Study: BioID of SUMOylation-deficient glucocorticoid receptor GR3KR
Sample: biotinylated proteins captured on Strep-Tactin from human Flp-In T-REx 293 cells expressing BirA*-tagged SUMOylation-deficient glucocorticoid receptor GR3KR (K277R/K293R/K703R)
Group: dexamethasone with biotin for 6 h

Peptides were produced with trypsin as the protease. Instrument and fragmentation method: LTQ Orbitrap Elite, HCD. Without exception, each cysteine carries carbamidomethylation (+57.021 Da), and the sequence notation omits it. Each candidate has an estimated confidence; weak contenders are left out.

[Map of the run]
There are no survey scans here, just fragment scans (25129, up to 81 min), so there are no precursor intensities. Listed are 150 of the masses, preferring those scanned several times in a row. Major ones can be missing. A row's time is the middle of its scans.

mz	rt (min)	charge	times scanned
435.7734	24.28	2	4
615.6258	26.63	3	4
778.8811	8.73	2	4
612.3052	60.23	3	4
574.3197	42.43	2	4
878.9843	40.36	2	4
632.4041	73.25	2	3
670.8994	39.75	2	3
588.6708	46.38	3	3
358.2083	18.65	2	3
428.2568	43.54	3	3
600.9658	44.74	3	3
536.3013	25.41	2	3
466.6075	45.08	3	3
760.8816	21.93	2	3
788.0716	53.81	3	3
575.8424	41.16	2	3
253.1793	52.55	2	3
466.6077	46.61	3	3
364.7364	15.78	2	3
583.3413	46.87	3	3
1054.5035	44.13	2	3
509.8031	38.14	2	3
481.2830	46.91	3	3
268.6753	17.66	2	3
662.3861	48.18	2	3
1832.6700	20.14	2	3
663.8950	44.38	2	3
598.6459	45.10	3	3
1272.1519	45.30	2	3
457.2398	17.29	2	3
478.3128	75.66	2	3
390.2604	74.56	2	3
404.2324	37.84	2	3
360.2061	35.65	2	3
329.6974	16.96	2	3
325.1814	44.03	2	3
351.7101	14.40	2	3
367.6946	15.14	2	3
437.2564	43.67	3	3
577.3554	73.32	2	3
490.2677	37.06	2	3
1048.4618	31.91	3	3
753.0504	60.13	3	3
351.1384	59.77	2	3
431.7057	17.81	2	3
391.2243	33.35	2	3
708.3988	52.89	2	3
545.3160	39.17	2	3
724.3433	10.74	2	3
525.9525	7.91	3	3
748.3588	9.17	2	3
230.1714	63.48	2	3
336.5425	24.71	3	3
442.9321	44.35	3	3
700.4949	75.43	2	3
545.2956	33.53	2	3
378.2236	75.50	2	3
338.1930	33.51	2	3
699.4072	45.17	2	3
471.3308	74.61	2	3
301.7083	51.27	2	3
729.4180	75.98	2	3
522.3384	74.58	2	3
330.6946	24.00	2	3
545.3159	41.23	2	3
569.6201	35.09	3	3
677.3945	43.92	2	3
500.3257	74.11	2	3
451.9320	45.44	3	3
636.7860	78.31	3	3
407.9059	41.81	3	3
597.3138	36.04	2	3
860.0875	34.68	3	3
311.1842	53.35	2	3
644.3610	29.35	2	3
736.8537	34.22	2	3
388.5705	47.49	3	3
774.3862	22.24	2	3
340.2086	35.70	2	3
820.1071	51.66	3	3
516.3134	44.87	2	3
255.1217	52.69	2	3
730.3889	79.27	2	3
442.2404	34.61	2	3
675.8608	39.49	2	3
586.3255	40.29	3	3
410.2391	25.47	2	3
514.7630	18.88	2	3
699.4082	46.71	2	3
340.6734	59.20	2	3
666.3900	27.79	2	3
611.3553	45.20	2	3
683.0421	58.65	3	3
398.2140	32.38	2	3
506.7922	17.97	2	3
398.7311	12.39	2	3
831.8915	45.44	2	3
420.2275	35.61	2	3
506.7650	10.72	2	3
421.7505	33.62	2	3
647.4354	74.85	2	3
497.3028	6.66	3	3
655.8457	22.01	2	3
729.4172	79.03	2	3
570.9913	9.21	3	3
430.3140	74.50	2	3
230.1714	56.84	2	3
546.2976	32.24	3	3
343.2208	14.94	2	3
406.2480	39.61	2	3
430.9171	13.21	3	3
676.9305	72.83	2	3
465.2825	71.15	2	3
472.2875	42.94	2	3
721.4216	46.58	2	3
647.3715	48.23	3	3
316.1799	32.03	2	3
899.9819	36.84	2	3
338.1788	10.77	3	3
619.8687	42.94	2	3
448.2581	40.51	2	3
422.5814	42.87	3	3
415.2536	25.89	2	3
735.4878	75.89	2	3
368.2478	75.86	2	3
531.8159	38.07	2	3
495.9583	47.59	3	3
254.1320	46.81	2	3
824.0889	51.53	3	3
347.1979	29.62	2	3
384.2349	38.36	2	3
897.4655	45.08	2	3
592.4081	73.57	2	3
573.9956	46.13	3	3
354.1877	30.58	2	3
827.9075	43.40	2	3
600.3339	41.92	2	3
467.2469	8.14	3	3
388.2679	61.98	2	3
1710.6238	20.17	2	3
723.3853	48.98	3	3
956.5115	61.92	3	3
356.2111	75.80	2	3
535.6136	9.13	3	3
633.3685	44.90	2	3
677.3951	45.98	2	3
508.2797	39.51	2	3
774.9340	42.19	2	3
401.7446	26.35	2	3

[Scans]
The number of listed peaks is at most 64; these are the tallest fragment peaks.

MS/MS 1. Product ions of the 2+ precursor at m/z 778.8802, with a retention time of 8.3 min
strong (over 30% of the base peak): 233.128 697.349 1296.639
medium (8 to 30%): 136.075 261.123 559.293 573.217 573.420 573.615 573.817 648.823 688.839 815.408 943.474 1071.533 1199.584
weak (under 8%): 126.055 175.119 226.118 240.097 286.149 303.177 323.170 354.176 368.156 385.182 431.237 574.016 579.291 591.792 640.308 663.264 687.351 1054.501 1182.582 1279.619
Leading candidate: YPPQQQQQQQQR
P(correct): 99%
Matched peaks:
136.075  imm. Y
175.119  y1
226.118  internal PQ
233.128  a2
261.123  b2
286.149  y2-NH3
303.177  y2
323.170  internal PPQ
354.176  internal PQQ
385.182  internal QQQ
431.237  y3
559.293  y4
579.291  internal PPQQQ
640.308  y10-NH3^2+
648.823  y10^2+
687.351  y5
688.839  y11-NH3^2+
697.349  y11^2+
815.408  y6
943.474  y7
1054.501  y8-NH3
1071.533  y8
1199.584  y9
1279.619  y10-NH3
1296.639  y10

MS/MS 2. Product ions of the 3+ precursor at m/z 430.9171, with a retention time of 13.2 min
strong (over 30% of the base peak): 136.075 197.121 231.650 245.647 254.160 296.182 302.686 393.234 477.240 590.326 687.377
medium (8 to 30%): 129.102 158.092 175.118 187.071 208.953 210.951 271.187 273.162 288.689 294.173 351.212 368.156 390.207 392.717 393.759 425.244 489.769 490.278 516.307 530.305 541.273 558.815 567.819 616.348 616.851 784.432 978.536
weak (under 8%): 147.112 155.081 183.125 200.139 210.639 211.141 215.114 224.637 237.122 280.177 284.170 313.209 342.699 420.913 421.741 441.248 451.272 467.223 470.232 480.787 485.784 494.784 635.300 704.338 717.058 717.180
Leading candidate: RRPPPPLSSAGR
P(correct): 99%
Matched peaks:
158.092  y1-NH3
175.118  y1
197.121  b3-NH3^2+
211.141  internal PL
215.114  y2-NH3
245.647  b4-NH3^2+
254.160  b4^2+
294.173  b5-NH3^2+
296.182  b2-NH3
302.686  b5^2+
313.209  b2
342.699  b6-NH3^2+
351.212  b6^2+
390.207  y4
392.717  y8^2+
393.234  b3-NH3
425.244  prec-NH3^3+
441.248  y9^2+
451.272  b8^2+
477.240  y5
485.784  b9-H2O^2+
489.769  y10^2+
494.784  b9^2+
530.305  b10^2+
558.815  b11^2+
567.819  y11^2+
590.326  y6
687.377  y7
784.432  y8
978.536  y10

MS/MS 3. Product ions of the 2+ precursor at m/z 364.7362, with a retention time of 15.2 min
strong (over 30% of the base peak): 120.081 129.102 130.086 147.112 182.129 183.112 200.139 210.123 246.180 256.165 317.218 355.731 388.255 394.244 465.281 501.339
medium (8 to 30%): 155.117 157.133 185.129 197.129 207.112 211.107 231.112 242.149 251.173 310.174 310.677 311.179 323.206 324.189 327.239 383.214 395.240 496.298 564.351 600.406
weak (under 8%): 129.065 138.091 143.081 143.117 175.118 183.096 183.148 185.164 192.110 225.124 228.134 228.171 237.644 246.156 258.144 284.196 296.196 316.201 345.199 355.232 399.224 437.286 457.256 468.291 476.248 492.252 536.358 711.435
Leading candidate: QVIAAVK
P(correct): 99%
Matched peaks:
129.102  y1-H2O
130.086  y1-NH3
143.081  internal AA
147.112  y1
157.133  internal IA-CO
185.129  internal IA
200.139  a2
210.123  b2-H2O
211.107  b2-NH3
228.134  b2
228.171  y2-H2O
242.149  internal AAV
246.180  y2
251.173  y5^2+
256.165  internal IAA
284.196  internal VIA
317.218  y3
323.206  b3-H2O
324.189  b3-NH3
355.232  internal VIAA
355.731  prec-H2O^2+
388.255  y4
394.244  b4-H2O
465.281  b5-H2O
501.339  y5
564.351  b6-H2O
600.406  y6

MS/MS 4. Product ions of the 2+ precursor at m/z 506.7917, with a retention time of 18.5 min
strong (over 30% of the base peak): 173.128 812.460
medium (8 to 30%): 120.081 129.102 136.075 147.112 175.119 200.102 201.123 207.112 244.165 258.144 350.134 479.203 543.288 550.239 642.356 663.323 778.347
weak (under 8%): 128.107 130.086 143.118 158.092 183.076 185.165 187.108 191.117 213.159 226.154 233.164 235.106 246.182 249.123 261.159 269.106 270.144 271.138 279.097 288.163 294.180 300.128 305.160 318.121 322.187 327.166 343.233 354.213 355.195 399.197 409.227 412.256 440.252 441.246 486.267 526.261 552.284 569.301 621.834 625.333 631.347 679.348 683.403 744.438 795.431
Leading candidate: TVGIVGNQPK
P(correct): 99%
Matched peaks:
129.102  y1-H2O
130.086  y1-NH3
147.112  y1
173.128  a2
185.165  internal IV-CO
201.123  b2
213.159  internal IV
226.154  y2-H2O
244.165  y2
258.144  b3
271.138  internal VGN
300.128  internal GNQ
354.213  y3-H2O
355.195  y3-NH3
399.197  internal VGNQ
486.267  y4
526.261  y5-NH3
543.288  y5
625.333  y6-NH3
642.356  y6
795.431  y8-NH3
812.460  y8
Probably mixed in: AYDLAGSCR (2+), giving y1 175.119, b2 235.106, b3 350.134, y4 479.203, y5 550.239, y6 663.323, y7 778.347

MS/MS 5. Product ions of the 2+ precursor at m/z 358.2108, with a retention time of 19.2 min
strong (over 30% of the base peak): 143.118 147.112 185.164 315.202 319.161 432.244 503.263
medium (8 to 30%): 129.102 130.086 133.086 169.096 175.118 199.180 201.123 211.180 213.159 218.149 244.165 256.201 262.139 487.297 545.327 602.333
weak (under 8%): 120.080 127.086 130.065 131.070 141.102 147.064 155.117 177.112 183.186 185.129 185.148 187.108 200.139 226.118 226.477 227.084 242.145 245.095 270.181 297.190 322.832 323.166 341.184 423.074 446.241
Leading candidate: LVGMPAK
P(correct): 99%
Matched peaks:
129.102  y1-H2O
130.086  y1-NH3
141.102  internal PA-CO
147.112  y1
169.096  internal PA
185.164  a2
200.139  y2-H2O
201.123  y2-NH3
213.159  b2
218.149  y2
270.181  b3
297.190  y3-H2O
315.202  y3
446.241  y4
503.263  y5
602.333  y6

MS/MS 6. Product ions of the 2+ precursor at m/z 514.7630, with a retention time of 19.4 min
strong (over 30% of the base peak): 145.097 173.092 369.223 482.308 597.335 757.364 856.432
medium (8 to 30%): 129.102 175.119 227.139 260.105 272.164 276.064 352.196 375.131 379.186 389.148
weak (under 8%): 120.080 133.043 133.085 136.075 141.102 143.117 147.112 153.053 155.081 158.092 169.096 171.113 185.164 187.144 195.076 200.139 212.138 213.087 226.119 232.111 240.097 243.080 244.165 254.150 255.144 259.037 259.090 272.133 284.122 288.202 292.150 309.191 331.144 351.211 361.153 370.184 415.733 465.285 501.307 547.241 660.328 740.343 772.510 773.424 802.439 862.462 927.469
Leading candidate: TAVCDIPPR
P(correct): 99%
Matched peaks:
133.043  imm. C(cam)
143.117  internal AV-CO
145.097  a2
155.081  b2-H2O
158.092  y1-NH3
171.113  internal AV
173.092  b2
175.119  y1
232.111  internal VC-CO
244.165  a3
254.150  b3-H2O
255.144  y2-NH3
260.105  internal VC
276.064  internal CD
331.144  internal AVC
351.211  y3-H2O
352.196  y3-NH3
369.223  y3
370.184  y6-H2O^2+
375.131  internal VCD
379.186  y6^2+
389.148  internal CDI
465.285  y4-NH3
482.308  y4
597.335  y5
740.343  y6-NH3
856.432  y7
927.469  y8

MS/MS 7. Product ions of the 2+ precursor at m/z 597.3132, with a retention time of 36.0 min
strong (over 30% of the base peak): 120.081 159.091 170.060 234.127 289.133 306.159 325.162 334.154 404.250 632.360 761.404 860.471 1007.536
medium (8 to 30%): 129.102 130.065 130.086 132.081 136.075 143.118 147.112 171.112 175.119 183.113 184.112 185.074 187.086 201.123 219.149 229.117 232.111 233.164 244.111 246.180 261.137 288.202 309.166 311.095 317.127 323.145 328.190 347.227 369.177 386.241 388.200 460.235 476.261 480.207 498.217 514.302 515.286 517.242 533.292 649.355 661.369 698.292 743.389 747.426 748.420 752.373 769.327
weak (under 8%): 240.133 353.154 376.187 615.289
Leading candidate: WFVEVEGTVK
P(correct): 99%
Matched peaks:
120.081  imm. F
129.102  y1-H2O
130.086  y1-NH3
147.112  y1
159.091  imm. W
183.113  internal TV-H2O
201.123  internal TV
229.117  internal VE
246.180  y2
306.159  a2
334.154  b2
347.227  y3
376.187  internal FVE
386.241  y4-H2O
404.250  y4
515.286  y5-H2O
533.292  y5
632.360  y6
743.389  y7-H2O
761.404  y7
860.471  y8
1007.536  y9

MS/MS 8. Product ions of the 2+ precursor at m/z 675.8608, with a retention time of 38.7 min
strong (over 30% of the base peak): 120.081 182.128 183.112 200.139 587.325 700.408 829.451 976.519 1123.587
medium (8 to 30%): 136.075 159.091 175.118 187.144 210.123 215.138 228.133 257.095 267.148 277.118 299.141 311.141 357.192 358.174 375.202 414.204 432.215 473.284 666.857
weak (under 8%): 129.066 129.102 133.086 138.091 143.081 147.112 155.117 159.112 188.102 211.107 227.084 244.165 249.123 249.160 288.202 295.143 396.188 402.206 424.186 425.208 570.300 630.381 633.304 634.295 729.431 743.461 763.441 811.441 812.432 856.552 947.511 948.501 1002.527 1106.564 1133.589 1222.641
Leading candidate: QVFFELNGQLR
P(correct): 99%
Matched peaks:
120.081  imm. F
175.118  y1
200.139  a2
210.123  b2-H2O
211.107  b2-NH3
228.133  b2
249.123  internal FE-CO
267.148  internal FF-CO
277.118  internal FE
288.202  y2
295.143  internal FF
357.192  b3-H2O
358.174  b3-NH3
375.202  b3
424.186  internal FFE
473.284  y4
570.300  y5-NH3
587.325  y5
633.304  b5-H2O
666.857  prec-H2O^2+
700.408  y6
811.441  y7-H2O
829.451  y7
976.519  y8
1106.564  y9-NH3
1123.587  y9

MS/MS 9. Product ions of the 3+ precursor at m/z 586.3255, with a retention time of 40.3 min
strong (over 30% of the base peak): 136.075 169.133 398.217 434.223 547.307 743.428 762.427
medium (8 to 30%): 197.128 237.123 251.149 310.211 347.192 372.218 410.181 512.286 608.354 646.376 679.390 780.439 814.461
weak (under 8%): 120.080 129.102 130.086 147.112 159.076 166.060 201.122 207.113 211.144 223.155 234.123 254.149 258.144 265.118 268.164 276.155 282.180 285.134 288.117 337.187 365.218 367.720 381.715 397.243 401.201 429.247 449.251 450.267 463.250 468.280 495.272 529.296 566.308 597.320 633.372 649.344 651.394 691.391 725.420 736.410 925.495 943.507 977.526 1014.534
Leading candidate: IHFPLATYAPVISAEK
P(correct): 99%
Matched peaks:
120.080  imm. F
129.102  y1-H2O
130.086  y1-NH3
136.075  imm. Y
147.112  y1
159.076  internal SA
169.133  internal PV-CO
197.128  internal PV
201.122  internal IS
211.144  internal PL
223.155  a2
237.123  internal TY-CO
251.149  b2
258.144  y2-H2O
265.118  internal TY
268.164  internal APV
276.155  y2
282.180  internal PLA
285.134  internal HF
288.117  internal SAE
310.211  internal PVI
347.192  y3
372.218  y7^2+
381.715  b7-H2O^2+
397.243  internal PVIS
398.217  b3
401.201  internal ISAE
429.247  internal FPLA
434.223  y4
463.250  b8-H2O^2+
468.280  internal PVISA
495.272  b4
529.296  y5-H2O
547.307  y5
566.308  y11-H2O^2+
597.320  internal PVISAE
608.354  b5
646.376  y6
651.394  a6
679.390  b6
725.420  y7-H2O
743.428  y7
762.427  b7-H2O
780.439  b7
814.461  y8
925.495  b8-H2O
943.507  b8
977.526  y9
1014.534  b9

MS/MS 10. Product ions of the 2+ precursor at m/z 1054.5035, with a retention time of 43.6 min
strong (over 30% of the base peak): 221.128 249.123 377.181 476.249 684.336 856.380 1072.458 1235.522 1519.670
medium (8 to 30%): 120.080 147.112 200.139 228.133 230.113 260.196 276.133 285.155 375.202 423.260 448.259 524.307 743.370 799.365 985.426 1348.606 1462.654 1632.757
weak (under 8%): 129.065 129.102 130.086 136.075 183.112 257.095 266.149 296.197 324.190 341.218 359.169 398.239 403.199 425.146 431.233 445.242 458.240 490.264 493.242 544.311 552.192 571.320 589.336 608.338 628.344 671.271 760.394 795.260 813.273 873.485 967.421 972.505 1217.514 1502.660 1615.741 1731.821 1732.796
Leading candidate: TFQVLGNLYSEGDCTYLK
P(correct): 99%
Matched peaks:
120.080  imm. F
129.102  y1-H2O
130.086  y1-NH3
136.075  imm. Y
147.112  y1
200.139  internal QV-CO
221.128  a2
228.133  internal QV
249.123  b2
260.196  y2
276.133  internal FQ
285.155  internal LGN
341.218  internal QVL
359.169  b3-H2O
375.202  internal FQV
377.181  b3
398.239  internal QVLG
423.260  y3
425.146  internal CTY
458.240  b4-H2O
476.249  b4
524.307  y4
571.320  b5-H2O
589.336  b5
628.344  b6-H2O
684.336  y5
743.370  b7-NH3
760.394  b7
799.365  y6
856.380  y7
873.485  b8
967.421  y8-H2O
985.426  y8
1072.458  y9
1217.514  y10-H2O
1235.522  y10
1348.606  y11
1462.654  y12
1519.670  y13
1632.757  y14
1731.821  y15

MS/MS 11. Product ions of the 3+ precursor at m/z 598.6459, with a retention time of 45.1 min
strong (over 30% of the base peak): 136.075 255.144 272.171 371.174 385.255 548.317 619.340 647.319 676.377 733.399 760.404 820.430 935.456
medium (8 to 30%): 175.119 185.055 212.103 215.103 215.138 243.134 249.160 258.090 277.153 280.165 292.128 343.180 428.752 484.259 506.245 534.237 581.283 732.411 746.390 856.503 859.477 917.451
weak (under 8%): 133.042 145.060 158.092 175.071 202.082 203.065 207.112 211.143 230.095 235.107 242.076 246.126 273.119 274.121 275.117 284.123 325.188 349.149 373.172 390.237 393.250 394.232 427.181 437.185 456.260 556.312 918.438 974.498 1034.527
Leading candidate: LPCIYLVDSGGAYLPR
P(correct): 99%
Matched peaks:
133.042  imm. C(cam)
136.075  imm. Y
145.060  internal SG
158.092  y1-NH3
175.071  internal DS-CO
175.119  y1
185.055  internal DS-H2O
202.082  internal SGG
203.065  internal DS
207.112  internal AY-CO
211.143  b2
215.103  internal VD
230.095  internal PC-CO
235.107  internal AY
246.126  internal CI-CO
249.160  internal IY-CO
255.144  y2-NH3
258.090  internal PC
272.171  y2
273.119  internal SGGA
274.121  internal CI
277.153  internal IY
292.128  internal GAY
343.180  a3
349.149  internal GGAY
371.174  b3
385.255  y3
390.237  internal IYL
437.185  internal CIY
456.260  a4
484.259  b4
534.237  internal PCIY
548.317  y4
647.319  b5
676.377  y6
732.411  a6
733.399  y7
746.390  internal PCIYLV
760.404  b6
820.430  y8
859.477  b7
917.451  y9-H2O
918.438  y9-NH3
935.456  y9
974.498  b8
1034.527  y10

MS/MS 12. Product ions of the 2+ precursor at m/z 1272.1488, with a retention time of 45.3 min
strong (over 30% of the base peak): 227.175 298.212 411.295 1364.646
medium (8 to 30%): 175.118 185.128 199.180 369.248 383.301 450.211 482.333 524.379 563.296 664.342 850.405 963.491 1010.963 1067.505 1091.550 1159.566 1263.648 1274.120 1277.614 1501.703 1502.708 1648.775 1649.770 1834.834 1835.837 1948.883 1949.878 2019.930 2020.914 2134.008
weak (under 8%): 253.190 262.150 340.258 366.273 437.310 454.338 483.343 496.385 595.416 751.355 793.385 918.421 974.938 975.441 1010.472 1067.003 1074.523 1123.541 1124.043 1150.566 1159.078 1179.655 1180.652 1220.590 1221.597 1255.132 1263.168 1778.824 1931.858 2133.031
Leading candidate: LIALLANGEFHSGEQLGETLGMSR
P(correct): 99%
Matched peaks:
175.118  y1
185.128  internal IA
199.180  a2
227.175  b2
262.150  y2
298.212  b3
369.248  internal ALLA
383.301  a4
411.295  b4
450.211  y4
496.385  a5
524.379  b5
563.296  y5
595.416  b6
664.342  y6
751.355  y14^2+
793.385  y7
850.405  y8
963.491  y9
974.938  y18^2+
975.441  y18^2+ iso1
1067.003  y20^2+
1067.505  y20^2+ iso1
1074.523  y10-NH3
1091.550  y10
1123.541  y21^2+
1124.043  y21^2+ iso1
1179.655  b11
1180.652  b11 iso1
1220.590  y11
1221.597  y11 iso1
1277.614  y12
1364.646  y13
1501.703  y14
1502.708  y14 iso1
1648.775  y15
1649.770  y15 iso1
1834.834  y17
1835.837  y17 iso1
1931.858  y18-NH3
1948.883  y18
1949.878  y18 iso1
2019.930  y19

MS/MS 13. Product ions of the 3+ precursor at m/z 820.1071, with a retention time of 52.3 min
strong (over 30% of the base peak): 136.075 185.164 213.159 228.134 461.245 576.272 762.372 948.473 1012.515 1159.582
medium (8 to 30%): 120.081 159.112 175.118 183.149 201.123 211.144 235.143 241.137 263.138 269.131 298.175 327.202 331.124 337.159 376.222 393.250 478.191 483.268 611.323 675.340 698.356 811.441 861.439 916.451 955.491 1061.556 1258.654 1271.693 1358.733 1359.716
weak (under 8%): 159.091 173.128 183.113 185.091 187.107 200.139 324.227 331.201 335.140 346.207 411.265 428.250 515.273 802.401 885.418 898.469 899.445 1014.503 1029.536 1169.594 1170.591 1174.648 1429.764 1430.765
Leading candidate: LNVTSTWNLASPLLSVSVDGTQR
P(correct): 90%
Matched peaks:
159.091  imm. W
159.112  internal SV-CO
173.128  internal VT-CO
175.118  y1
183.113  internal VT-H2O
183.149  internal PL-CO
185.091  internal SP
187.107  internal SV
200.139  a2
201.123  internal VT
211.144  internal PL
228.134  b2
298.175  internal SPL
324.227  internal PLL
327.202  b3
428.250  b4
461.245  y4
576.272  y5
675.340  y6
762.372  y7
802.401  b7
861.439  y8
916.451  b8
948.473  y9
1012.515  b9-NH3
1029.536  b9
1061.556  y10
1169.594  b11-H2O
1170.591  b11-H2O iso1
1174.648  y11
1271.693  y12
1358.733  y13
1429.764  y14
1430.765  y14 iso1
Probably mixed in: LVYVFSQDFTVFGGSLSGAHAQK (3+), giving b2 213.159, y3 346.207, b3 376.222, y4 483.268, y6 611.323, y7 698.356, y8 811.441, y9 898.469, y10 955.491, y12 1159.582, y13 1258.654

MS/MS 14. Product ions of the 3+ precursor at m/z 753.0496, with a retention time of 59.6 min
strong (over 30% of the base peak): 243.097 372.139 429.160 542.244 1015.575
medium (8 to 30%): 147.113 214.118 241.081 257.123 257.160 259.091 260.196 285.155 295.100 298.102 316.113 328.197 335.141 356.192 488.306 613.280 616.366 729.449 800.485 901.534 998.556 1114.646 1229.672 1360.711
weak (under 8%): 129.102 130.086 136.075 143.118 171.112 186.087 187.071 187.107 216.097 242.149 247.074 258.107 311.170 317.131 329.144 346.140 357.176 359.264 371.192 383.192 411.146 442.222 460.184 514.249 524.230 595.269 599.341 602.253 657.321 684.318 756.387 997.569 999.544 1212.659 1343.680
Leading candidate: [Acetyl]-AEEGIAAGGVMDVNTALQEVLK
P(correct): 99%
Matched peaks:
129.102  y1-H2O
130.086  y1-NH3
143.118  internal GI-CO
147.113  y1
171.112  internal GI
186.087  internal AGG
187.071  internal EG
214.118  internal VN
216.097  internal NT
241.081  internal EE-H2O
242.149  internal LQ
243.097  b2
247.074  internal MD
257.123  internal AAGG
258.107  internal QE
259.091  internal EE
260.196  y2
285.155  internal AGGV
298.102  internal EEG-H2O
316.113  internal EEG
329.144  internal DVN
346.140  internal VMD
357.176  internal QEV
359.264  y3
371.192  internal LQE
372.139  b3
411.146  b4-H2O
429.160  b4
460.184  internal MDVN
488.306  y4
514.249  a5
524.230  b5-H2O
542.244  b5
595.269  b6-H2O
599.341  y5-NH3
613.280  b6
616.366  y5
684.318  b7
729.449  y6
800.485  y7
901.534  y8
997.569  y9-H2O
998.556  y9-NH3
1015.575  y9
1114.646  y10
1229.672  y11
1343.680  y12-NH3
1360.711  y12

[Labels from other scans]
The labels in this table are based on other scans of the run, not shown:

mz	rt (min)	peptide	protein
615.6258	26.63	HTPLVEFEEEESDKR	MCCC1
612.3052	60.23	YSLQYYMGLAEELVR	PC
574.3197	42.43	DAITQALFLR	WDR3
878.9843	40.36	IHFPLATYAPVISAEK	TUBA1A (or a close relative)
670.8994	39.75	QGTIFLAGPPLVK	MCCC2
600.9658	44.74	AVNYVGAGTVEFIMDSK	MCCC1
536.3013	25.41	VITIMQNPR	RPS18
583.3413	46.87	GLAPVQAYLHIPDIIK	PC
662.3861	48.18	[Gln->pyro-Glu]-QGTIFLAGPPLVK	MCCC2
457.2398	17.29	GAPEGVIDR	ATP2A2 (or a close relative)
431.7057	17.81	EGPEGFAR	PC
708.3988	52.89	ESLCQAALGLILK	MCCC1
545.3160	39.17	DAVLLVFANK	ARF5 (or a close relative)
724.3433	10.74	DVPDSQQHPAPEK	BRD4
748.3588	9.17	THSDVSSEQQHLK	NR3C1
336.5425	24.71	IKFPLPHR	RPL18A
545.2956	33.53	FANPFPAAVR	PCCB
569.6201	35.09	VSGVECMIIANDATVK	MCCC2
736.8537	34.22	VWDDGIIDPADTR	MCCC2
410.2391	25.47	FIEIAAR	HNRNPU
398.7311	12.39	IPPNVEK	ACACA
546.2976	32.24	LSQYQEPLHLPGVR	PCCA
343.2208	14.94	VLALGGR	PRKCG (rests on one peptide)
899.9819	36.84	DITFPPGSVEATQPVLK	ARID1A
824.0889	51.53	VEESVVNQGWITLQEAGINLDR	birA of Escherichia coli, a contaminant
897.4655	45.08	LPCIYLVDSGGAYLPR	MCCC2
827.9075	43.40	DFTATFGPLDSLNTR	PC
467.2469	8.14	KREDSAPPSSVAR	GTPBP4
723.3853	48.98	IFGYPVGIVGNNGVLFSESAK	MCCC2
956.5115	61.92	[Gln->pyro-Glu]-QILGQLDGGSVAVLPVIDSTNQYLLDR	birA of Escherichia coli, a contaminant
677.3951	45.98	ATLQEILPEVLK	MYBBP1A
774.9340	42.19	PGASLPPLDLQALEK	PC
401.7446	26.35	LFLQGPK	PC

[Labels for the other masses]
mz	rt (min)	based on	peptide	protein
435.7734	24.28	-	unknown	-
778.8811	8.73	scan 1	YPPQQQQQQQQR	ARID1A
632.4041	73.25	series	likely an ethoxylated polymer, in a series with steps of C2H4O	-
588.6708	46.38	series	likely an ethoxylated polymer, in a series with steps of C2H4O	-
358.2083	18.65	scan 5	LVGMPAK	HSPA9
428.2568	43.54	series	likely an ethoxylated polymer, in a series with steps of C2H4O	-
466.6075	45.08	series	likely an ethoxylated polymer, in a series with steps of C2H4O	-
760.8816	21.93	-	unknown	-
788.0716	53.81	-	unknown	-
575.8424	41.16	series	likely an ethoxylated polymer, in a series with steps of C2H4O	-
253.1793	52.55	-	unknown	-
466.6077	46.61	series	likely an ethoxylated polymer, in a series with steps of C2H4O	-
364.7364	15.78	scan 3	QVIAAVK	NR3C1
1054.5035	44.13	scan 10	TFQVLGNLYSEGDCTYLK	MCCC1
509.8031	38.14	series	likely an ethoxylated polymer, in a series with steps of C2H4O	-
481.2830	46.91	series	likely an ethoxylated polymer, in a series with steps of C2H4O	-
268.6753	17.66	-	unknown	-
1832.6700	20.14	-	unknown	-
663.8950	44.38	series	likely an ethoxylated polymer, in a series with steps of C2H4O	-
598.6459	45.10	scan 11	LPCIYLVDSGGAYLPR	MCCC2
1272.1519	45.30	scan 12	LIALLANGEFHSGEQLGETLGMSR	birA of Escherichia coli, a contaminant
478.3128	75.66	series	likely an ethoxylated polymer, in a series with steps of C2H4O	-
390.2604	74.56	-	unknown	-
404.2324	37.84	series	likely an ethoxylated polymer, in a series with steps of C2H4O	-
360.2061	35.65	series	likely an ethoxylated polymer, in a series with steps of C2H4O	-
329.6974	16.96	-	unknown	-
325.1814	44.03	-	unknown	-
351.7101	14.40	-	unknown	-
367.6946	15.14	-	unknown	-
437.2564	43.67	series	likely an ethoxylated polymer, in a series with steps of C2H4O	-
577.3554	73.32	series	likely an ethoxylated polymer, in a series with steps of C2H4O	-
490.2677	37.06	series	likely an ethoxylated polymer, in a series with steps of C2H4O	-
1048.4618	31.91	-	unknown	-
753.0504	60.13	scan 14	[Acetyl]-AEEGIAAGGVMDVNTALQEVLK	RPS12
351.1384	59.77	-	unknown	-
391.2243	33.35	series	likely an ethoxylated polymer, in a series with steps of C2H4O	-
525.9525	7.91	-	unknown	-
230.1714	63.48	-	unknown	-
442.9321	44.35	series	likely an ethoxylated polymer, in a series with steps of C2H4O	-
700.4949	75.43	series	likely an ethoxylated polymer, in a series with steps of C2H4O	-
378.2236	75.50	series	likely an ethoxylated polymer, in a series with steps of C2H4O	-
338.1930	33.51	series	likely an ethoxylated polymer, in a series with steps of C2H4O	-
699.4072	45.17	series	likely an ethoxylated polymer, in a series with steps of C2H4O	-
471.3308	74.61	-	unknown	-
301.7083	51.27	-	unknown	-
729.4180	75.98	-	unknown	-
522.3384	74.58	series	likely an ethoxylated polymer, in a series with steps of C2H4O	-
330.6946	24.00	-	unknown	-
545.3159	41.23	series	likely an ethoxylated polymer, in a series with steps of C2H4O	-
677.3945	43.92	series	likely an ethoxylated polymer, in a series with steps of C2H4O	-
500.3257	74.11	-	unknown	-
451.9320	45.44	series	likely an ethoxylated polymer, in a series with steps of C2H4O	-
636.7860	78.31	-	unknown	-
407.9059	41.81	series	likely an ethoxylated polymer, in a series with steps of C2H4O	-
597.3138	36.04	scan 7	WFVEVEGTVK	ACACA
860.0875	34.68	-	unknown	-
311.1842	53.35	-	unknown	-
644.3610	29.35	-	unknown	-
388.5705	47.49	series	likely an ethoxylated polymer, in a series with steps of C2H4O	-
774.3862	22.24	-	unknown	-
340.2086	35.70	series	likely an ethoxylated polymer, in a series with steps of C2H4O	-
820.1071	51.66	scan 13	LNVTSTWNLASPLLSVSVDGTQR	PCCA
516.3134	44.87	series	likely an ethoxylated polymer, in a series with steps of C2H4O	-
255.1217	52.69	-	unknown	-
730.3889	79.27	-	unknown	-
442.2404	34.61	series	likely an ethoxylated polymer, in a series with steps of C2H4O	-
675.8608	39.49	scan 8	QVFFELNGQLR	PC
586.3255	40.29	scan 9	IHFPLATYAPVISAEK	TUBA1A (or a close relative)
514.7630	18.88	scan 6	TAVCDIPPR	TUBB (or a close relative)
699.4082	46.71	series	likely an ethoxylated polymer, in a series with steps of C2H4O	-
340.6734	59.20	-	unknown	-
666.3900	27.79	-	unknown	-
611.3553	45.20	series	likely an ethoxylated polymer, in a series with steps of C2H4O	-
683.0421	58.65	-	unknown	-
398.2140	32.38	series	likely an ethoxylated polymer, in a series with steps of C2H4O	-
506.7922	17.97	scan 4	TVGIVGNQPK	PCCB
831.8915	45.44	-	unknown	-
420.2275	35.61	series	likely an ethoxylated polymer, in a series with steps of C2H4O	-
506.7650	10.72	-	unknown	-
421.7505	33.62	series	likely an ethoxylated polymer, in a series with steps of C2H4O	-
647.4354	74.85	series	likely an ethoxylated polymer, in a series with steps of C2H4O	-
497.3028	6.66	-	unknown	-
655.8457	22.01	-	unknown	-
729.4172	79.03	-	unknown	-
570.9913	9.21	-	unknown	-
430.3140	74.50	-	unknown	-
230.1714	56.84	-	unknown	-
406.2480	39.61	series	likely an ethoxylated polymer, in a series with steps of C2H4O	-
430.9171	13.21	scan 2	RRPPPPLSSAGR	ARID1B
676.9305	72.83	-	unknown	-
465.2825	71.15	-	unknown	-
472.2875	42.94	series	likely an ethoxylated polymer, in a series with steps of C2H4O	-
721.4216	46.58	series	likely an ethoxylated polymer, in a series with steps of C2H4O	-
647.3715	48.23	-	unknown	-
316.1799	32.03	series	likely an ethoxylated polymer, in a series with steps of C2H4O	-
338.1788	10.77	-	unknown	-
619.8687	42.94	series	likely an ethoxylated polymer, in a series with steps of C2H4O	-
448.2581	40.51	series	likely an ethoxylated polymer, in a series with steps of C2H4O	-
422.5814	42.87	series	likely an ethoxylated polymer, in a series with steps of C2H4O	-
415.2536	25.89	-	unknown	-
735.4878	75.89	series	likely an ethoxylated polymer, in a series with steps of C2H4O	-
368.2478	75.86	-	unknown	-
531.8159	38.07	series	likely an ethoxylated polymer, in a series with steps of C2H4O	-
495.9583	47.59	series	likely an ethoxylated polymer, in a series with steps of C2H4O	-
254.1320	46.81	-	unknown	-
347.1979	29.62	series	likely an ethoxylated polymer, in a series with steps of C2H4O	-
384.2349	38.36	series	likely an ethoxylated polymer, in a series with steps of C2H4O	-
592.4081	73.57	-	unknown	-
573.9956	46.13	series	likely an ethoxylated polymer, in a series with steps of C2H4O	-
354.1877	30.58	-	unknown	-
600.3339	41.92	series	likely an ethoxylated polymer, in a series with steps of C2H4O	-
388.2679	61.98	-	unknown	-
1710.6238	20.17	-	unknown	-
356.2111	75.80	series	likely an ethoxylated polymer, in a series with steps of C2H4O	-
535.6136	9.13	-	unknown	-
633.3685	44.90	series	likely an ethoxylated polymer, in a series with steps of C2H4O	-
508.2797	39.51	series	likely an ethoxylated polymer, in a series with steps of C2H4O	-

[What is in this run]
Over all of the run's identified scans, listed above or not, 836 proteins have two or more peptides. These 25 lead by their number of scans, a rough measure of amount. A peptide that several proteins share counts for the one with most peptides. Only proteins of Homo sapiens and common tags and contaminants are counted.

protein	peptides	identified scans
Pyruvate carboxylase, mitochondrial (PC, P11498)	91	285
Acetyl-CoA carboxylase 1 (ACACA, Q13085)	143	261
Methylcrotonoyl-CoA carboxylase beta chain, mitochondrial (MCCC2, Q9HCC0)	63	249
Propionyl-CoA carboxylase alpha chain, mitochondrial (PCCA, P05165)	55	202
Methylcrotonoyl-CoA carboxylase subunit alpha, mitochondrial (MCCC1, Q96RQ3)	46	195
Propionyl-CoA carboxylase beta chain, mitochondrial (PCCB, P05166)	48	192
Bifunctional ligase/repressor BirA (birA, P06709, Escherichia coli), a common contaminant	34	186
Glucocorticoid receptor (NR3C1, P04150)	52	161
DNA-dependent protein kinase catalytic subunit (PRKDC, P78527)	79	88
Tubulin beta chain (TUBB, P07437)	31	83
Heat shock 70 kDa protein 1A (HSPA1A, P0DMV8)	36	77
Nucleoprotein TPR (TPR, P12270)	60	76
AT-rich interactive domain-containing protein 1A (ARID1A, O14497)	44	71
Tubulin alpha-1A chain (TUBA1A, Q71U36) (or a close relative)	25	59
Filamin-A (FLNA, P21333)	42	53
Vimentin (VIM, P08670)	32	53
ATP-dependent RNA helicase A (DHX9, Q08211)	37	51
Nucleolar RNA helicase 2 (DDX21, Q9NR30)	33	51
Cytoplasmic dynein 1 heavy chain 1 (DYNC1H1, Q14204)	47	49
Fatty acid synthase (FASN, P49327)	42	49
Heterogeneous nuclear ribonucleoprotein U (HNRNPU, Q00839)	34	49
Msx2-interacting protein (SPEN, Q96T58)	39	48
Probable JmjC domain-containing histone demethylation protein 2C (JMJD1C, Q15652)	36	48
Elongation factor 1-alpha 1 (EEF1A1, P68104) (or a close relative)	22	48
Keratin, type II cytoskeletal 1 (KRT1, P04264), a common contaminant	29	45